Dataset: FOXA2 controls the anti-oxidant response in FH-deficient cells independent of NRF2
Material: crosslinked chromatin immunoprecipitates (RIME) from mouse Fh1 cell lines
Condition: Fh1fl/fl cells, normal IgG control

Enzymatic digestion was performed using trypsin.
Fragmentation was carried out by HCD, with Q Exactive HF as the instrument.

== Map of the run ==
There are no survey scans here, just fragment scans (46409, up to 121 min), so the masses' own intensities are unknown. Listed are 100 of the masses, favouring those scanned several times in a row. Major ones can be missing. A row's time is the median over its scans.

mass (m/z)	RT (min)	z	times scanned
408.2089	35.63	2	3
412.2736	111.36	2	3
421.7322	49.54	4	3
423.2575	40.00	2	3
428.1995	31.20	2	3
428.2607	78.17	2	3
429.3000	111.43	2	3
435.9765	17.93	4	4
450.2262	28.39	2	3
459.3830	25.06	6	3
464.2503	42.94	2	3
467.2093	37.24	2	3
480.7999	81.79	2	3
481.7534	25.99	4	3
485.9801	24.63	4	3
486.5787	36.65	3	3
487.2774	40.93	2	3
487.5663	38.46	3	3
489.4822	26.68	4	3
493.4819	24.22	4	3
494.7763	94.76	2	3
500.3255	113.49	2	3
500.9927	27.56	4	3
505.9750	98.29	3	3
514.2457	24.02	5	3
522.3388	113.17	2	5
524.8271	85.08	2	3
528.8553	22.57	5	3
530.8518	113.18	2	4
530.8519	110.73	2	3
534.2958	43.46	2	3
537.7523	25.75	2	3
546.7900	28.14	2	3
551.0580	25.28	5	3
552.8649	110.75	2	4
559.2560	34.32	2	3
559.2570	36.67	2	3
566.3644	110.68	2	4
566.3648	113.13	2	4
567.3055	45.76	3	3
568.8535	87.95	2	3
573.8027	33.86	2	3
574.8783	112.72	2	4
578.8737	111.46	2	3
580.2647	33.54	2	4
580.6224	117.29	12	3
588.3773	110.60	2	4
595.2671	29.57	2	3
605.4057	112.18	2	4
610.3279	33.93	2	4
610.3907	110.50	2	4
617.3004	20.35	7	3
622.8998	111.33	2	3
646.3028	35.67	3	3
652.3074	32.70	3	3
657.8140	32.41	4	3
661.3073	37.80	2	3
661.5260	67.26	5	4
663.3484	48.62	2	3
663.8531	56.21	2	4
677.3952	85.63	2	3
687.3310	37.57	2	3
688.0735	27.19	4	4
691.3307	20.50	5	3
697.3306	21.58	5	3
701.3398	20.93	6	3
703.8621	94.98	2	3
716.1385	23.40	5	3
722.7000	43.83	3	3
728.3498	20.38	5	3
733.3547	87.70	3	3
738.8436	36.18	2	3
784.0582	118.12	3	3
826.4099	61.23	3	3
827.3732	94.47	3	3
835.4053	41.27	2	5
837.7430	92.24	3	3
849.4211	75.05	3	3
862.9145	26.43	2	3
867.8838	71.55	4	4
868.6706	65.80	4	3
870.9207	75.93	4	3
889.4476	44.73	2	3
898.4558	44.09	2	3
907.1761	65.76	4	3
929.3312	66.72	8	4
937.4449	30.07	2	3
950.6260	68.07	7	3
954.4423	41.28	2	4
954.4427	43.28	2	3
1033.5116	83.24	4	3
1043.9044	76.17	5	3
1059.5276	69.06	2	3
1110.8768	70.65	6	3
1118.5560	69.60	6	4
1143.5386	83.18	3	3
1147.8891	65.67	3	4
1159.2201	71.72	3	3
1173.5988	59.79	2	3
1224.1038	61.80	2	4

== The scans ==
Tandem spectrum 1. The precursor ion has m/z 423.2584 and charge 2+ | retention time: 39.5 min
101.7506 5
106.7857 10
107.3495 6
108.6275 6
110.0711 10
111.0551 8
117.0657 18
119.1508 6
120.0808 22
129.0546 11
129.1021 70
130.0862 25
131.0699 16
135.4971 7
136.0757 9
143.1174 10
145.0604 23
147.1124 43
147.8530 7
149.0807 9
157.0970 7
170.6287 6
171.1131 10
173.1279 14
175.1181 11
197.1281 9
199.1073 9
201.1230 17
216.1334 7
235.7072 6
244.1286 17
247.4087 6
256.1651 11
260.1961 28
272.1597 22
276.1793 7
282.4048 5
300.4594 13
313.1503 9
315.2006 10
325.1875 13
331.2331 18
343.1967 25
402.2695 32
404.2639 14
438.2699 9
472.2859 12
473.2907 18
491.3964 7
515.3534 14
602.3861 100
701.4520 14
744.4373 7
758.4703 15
Peptide call: SGVSLAALK (0.99)
Identified fragments: 117.0657 -> a2, 129.1021 -> y1-H2O, 130.0862 -> y1-NH3, 145.0604 -> b2, 147.1124 -> y1, 157.0970 -> int GV, 173.1279 -> int SL-CO, 201.1230 -> int SL, 216.1334 -> a3, 244.1286 -> b3, 256.1651 -> int LAA, 260.1961 -> y2, 272.1597 -> int SLA, 313.1503 -> b4-H2O, 331.2331 -> y3, 343.1967 -> int SLAA, 402.2695 -> y4, 515.3534 -> y5, 602.3861 -> y6, 701.4520 -> y7, 758.4703 -> y8

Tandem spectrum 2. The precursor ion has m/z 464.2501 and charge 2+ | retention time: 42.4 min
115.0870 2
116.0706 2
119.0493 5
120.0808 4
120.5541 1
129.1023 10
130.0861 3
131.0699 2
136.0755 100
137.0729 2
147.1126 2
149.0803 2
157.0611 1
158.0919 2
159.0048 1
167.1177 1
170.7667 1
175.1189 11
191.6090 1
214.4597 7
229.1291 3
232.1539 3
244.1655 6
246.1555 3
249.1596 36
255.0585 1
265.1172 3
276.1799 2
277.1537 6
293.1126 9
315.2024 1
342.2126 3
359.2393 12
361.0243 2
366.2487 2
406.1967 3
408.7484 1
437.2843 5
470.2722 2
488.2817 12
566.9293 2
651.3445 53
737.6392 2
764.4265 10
Peptide call: YLYEIAR (0.99)
Identified fragments: 136.0755 -> imm Y, 158.0919 -> y1-NH3, 175.1189 -> y1, 229.1291 -> y2-NH3, 246.1555 -> y2, 249.1596 -> a2, 265.1172 -> int YE-CO, 277.1537 -> b2, 293.1126 -> int YE, 342.2126 -> y3-NH3, 359.2393 -> y3, 406.1967 -> int LYE, 470.2722 -> y4-H2O, 488.2817 -> y4, 651.3445 -> y5, 764.4265 -> y6

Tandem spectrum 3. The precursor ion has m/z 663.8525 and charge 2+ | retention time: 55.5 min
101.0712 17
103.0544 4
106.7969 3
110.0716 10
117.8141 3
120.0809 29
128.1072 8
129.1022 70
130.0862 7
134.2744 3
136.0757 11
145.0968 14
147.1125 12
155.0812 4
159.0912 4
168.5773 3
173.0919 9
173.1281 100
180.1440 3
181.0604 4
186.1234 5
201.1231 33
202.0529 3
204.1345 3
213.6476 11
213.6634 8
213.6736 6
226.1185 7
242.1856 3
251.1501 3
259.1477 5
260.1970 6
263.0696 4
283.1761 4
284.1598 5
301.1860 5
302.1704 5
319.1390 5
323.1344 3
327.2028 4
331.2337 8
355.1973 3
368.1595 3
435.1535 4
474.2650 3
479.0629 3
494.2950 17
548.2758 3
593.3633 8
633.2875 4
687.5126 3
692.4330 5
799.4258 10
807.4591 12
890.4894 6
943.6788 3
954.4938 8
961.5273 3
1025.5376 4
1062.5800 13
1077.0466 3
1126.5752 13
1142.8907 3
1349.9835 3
Peptide call: TVTAM[+15.9949]DVVYALK (0.99)
Identified fragments: 129.1022 -> y1-H2O, 130.0862 -> y1-NH3, 136.0757 -> imm Y, 145.0968 -> int TA-CO, 147.1125 -> y1, 155.0812 -> int TA-H2O, 173.0919 -> int TA, 173.1281 -> a2, 201.1231 -> b2, 242.1856 -> y2-H2O, 260.1970 -> y2, 263.0696 -> int M[+15.9949]D, 284.1598 -> b3-H2O, 302.1704 -> b3, 331.2337 -> y3, 355.1973 -> b4-H2O, 435.1535 -> int TAM[+15.9949]D, 494.2950 -> y4, 593.3633 -> y5, 692.4330 -> y6, 807.4591 -> y7, 954.4938 -> y8, 961.5273 -> y9-CH4SO, 1025.5376 -> y9, 1062.5800 -> y10-CH4SO, 1126.5752 -> y10

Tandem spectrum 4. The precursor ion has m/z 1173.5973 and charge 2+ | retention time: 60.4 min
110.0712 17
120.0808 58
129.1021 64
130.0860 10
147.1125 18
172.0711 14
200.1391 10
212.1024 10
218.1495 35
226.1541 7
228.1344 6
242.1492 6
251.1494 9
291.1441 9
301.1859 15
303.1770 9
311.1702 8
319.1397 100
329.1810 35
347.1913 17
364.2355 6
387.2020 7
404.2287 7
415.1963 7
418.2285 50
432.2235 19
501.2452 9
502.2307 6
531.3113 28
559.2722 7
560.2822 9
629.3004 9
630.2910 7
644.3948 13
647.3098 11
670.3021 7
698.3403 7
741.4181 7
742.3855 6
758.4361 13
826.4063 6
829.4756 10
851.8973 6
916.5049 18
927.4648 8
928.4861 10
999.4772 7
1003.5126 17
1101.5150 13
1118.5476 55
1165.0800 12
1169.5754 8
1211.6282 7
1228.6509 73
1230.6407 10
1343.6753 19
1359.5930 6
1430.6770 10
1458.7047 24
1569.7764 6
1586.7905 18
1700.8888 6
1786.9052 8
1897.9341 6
Peptide call: NGFIQSLKDDPSQSANLLAEAK (0.99)
Identified fragments: 120.0808 -> imm F, 129.1021 -> y1-H2O, 130.0860 -> y1-NH3, 147.1125 -> y1, 172.0711 -> b2, 200.1391 -> y2-H2O, 218.1495 -> y2, 228.1344 -> int NL, 242.1492 -> int IQ, 291.1441 -> a3, 319.1397 -> b3, 329.1810 -> y3-H2O, 347.1913 -> y3, 404.2287 -> a4, 415.1963 -> b4-NH3, 418.2285 -> y4, 432.2235 -> b4, 531.3113 -> y5, 560.2822 -> b5, 629.3004 -> b6-H2O, 630.2910 -> b6-NH3, 644.3948 -> y6, 647.3098 -> b6, 741.4181 -> y7-NH3, 742.3855 -> b7-H2O, 758.4361 -> y7, 829.4756 -> y8, 851.8973 -> b16 2+, 916.5049 -> y9, 1003.5126 -> b9, 1101.5150 -> b10-NH3, 1118.5476 -> b10, 1165.0800 -> p-NH3 2+, 1211.6282 -> y12-NH3, 1228.6509 -> y12, 1343.6753 -> y13, 1430.6770 -> b13, 1458.7047 -> y14, 1569.7764 -> y15-NH3, 1586.7905 -> y15, 1786.9052 -> y17, 1897.9341 -> y18-NH3

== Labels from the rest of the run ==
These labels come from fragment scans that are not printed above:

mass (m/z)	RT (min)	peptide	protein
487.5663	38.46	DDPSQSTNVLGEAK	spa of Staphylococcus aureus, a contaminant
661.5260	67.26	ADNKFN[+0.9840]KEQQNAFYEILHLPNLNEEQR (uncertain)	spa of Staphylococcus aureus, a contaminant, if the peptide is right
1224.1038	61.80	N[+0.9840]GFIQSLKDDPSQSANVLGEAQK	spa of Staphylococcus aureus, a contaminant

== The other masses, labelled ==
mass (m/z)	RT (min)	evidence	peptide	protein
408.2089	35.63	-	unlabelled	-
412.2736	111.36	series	probably an ethoxylated polymer, one of a series with steps of C2H4O	-
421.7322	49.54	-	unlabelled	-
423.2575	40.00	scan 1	SGVSLAALK	H1-1 (or a close relative)
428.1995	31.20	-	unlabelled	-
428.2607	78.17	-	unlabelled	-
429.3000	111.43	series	probably an ethoxylated polymer, one of a series with steps of C2H4O	-
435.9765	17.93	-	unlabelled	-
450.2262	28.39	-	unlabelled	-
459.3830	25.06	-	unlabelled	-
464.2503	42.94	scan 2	YLYEIAR	ALB of Bos taurus, a contaminant
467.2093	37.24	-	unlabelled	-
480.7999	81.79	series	probably an ethoxylated polymer, one of a series with steps of C2H4O	-
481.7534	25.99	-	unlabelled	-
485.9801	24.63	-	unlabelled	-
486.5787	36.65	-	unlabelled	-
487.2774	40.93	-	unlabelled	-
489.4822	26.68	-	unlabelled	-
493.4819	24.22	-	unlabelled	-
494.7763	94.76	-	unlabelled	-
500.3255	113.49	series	probably an ethoxylated polymer, one of a series with steps of C2H4O	-
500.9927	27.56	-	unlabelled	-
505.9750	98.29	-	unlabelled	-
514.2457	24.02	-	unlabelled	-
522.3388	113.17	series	probably an ethoxylated polymer, one of a series with steps of C2H4O	-
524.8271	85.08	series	probably an ethoxylated polymer, one of a series with steps of C2H4O	-
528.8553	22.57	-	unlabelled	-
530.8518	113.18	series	probably an ethoxylated polymer, one of a series with steps of C2H4O	-
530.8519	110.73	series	probably an ethoxylated polymer, one of a series with steps of C2H4O	-
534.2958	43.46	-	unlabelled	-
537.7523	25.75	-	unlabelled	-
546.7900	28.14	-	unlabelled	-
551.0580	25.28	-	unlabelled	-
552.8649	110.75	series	probably an ethoxylated polymer, one of a series with steps of C2H4O	-
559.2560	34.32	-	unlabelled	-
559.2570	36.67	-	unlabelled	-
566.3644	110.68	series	probably an ethoxylated polymer, one of a series with steps of C2H4O	-
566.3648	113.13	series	probably an ethoxylated polymer, one of a series with steps of C2H4O	-
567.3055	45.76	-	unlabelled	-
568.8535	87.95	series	probably an ethoxylated polymer, one of a series with steps of C2H4O	-
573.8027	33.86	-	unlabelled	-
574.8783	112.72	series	probably an ethoxylated polymer, one of a series with steps of C2H4O	-
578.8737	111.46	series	probably an ethoxylated polymer, one of a series with steps of C2H4O	-
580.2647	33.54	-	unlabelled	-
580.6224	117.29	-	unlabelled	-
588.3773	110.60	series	probably an ethoxylated polymer, one of a series with steps of C2H4O	-
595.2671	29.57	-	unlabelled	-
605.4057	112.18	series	probably an ethoxylated polymer, one of a series with steps of C2H4O	-
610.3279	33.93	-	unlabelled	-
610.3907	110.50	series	probably an ethoxylated polymer, one of a series with steps of C2H4O	-
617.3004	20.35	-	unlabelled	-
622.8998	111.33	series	probably an ethoxylated polymer, one of a series with steps of C2H4O	-
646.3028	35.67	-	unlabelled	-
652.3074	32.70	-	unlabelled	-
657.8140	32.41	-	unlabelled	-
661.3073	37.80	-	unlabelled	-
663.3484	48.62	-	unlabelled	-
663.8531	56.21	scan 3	TVTAM[+15.9949]DVVYALK	H4c1
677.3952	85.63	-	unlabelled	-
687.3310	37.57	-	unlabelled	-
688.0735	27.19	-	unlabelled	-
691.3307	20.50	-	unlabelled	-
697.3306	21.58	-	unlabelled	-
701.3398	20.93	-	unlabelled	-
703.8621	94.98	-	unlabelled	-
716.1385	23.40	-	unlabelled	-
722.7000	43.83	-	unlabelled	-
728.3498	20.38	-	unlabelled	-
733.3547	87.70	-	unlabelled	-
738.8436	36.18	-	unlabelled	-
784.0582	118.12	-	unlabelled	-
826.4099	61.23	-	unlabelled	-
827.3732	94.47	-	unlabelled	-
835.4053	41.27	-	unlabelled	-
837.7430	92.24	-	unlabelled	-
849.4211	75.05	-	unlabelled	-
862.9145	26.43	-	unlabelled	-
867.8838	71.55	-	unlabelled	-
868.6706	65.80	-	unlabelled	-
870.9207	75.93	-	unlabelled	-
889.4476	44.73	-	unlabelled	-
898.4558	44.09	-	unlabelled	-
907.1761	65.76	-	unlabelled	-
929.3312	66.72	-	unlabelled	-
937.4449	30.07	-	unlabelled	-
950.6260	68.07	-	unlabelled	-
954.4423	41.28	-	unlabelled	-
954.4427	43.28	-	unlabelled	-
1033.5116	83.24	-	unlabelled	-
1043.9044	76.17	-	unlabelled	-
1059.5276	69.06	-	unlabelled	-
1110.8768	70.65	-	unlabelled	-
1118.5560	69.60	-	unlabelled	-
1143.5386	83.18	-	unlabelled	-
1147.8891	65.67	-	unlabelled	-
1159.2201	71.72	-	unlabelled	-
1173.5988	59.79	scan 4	NGFIQSLKDDPSQSANLLAEAK	spa of Staphylococcus aureus, a contaminant

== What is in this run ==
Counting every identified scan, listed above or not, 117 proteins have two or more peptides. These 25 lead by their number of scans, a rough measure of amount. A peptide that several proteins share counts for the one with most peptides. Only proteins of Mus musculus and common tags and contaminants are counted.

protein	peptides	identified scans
Immunoglobulin G-binding protein A (spa, P38507, Staphylococcus aureus), a common contaminant	145	1074
Albumin (ALB, P02769, Bos taurus), a common contaminant	22	65
Histone H4 (H4c1, P62806)	10	34
Keratin, type I cytoskeletal 10 (KRT10, P13645, Homo sapiens), a common contaminant	17	26
Myb-binding protein 1A (Mybbp1a, Q7TPV4)	22	25
Keratin, type I cytoskeletal 9 (KRT9, P35527, Homo sapiens), a common contaminant	15	24
Alpha-1-antiproteinase (SERPINA1, P34955, Bos taurus), a common contaminant	10	23
Keratin, type II cytoskeletal 1 (KRT1, P04264, Homo sapiens), a common contaminant	16	22
Trypsin (P00761, Sus scrofa), a common contaminant	5	21
Antithrombin-III (SERPINC1, P41361, Bos taurus), a common contaminant	16	19
Histone H2AX (H2ax, P27661) (or a close relative)	10	17
Histone H2B type 1-C/E/G (H2bc4, Q6ZWY9) (or a close relative)	7	16
Keratin, type II cytoskeletal 2 epidermal (KRT2, P35908, Homo sapiens), a common contaminant	15	15
Histone H1.1 (H1-1, P43275)	6	12
Keratin, type I cytoskeletal 19 (Krt19, P19001)	11	11
Nucleolin (Ncl, P09405)	10	11
Heterogeneous nuclear ribonucleoprotein A3 (Hnrnpa3, Q8BG05)	9	11
Histone H1.5 (H1-5, P43276)	7	11
Histone H1.2 (H1-2, P15864)	5	11
Actin, cytoplasmic 2 (Actg1, P63260) (or a close relative)	8	10
Heterogeneous nuclear ribonucleoproteins A2/B1 (Hnrnpa2b1, O88569)	9	9
Nucleolar RNA helicase 2 (Ddx21, Q9JIK5)	8	8
Large ribosomal subunit protein eL27 (Rpl27, P61358)	6	8
Nucleophosmin (Npm1, Q61937)	5	8
Keratin, type II cytoskeletal 7 (Krt7, Q9DCV7)	7	7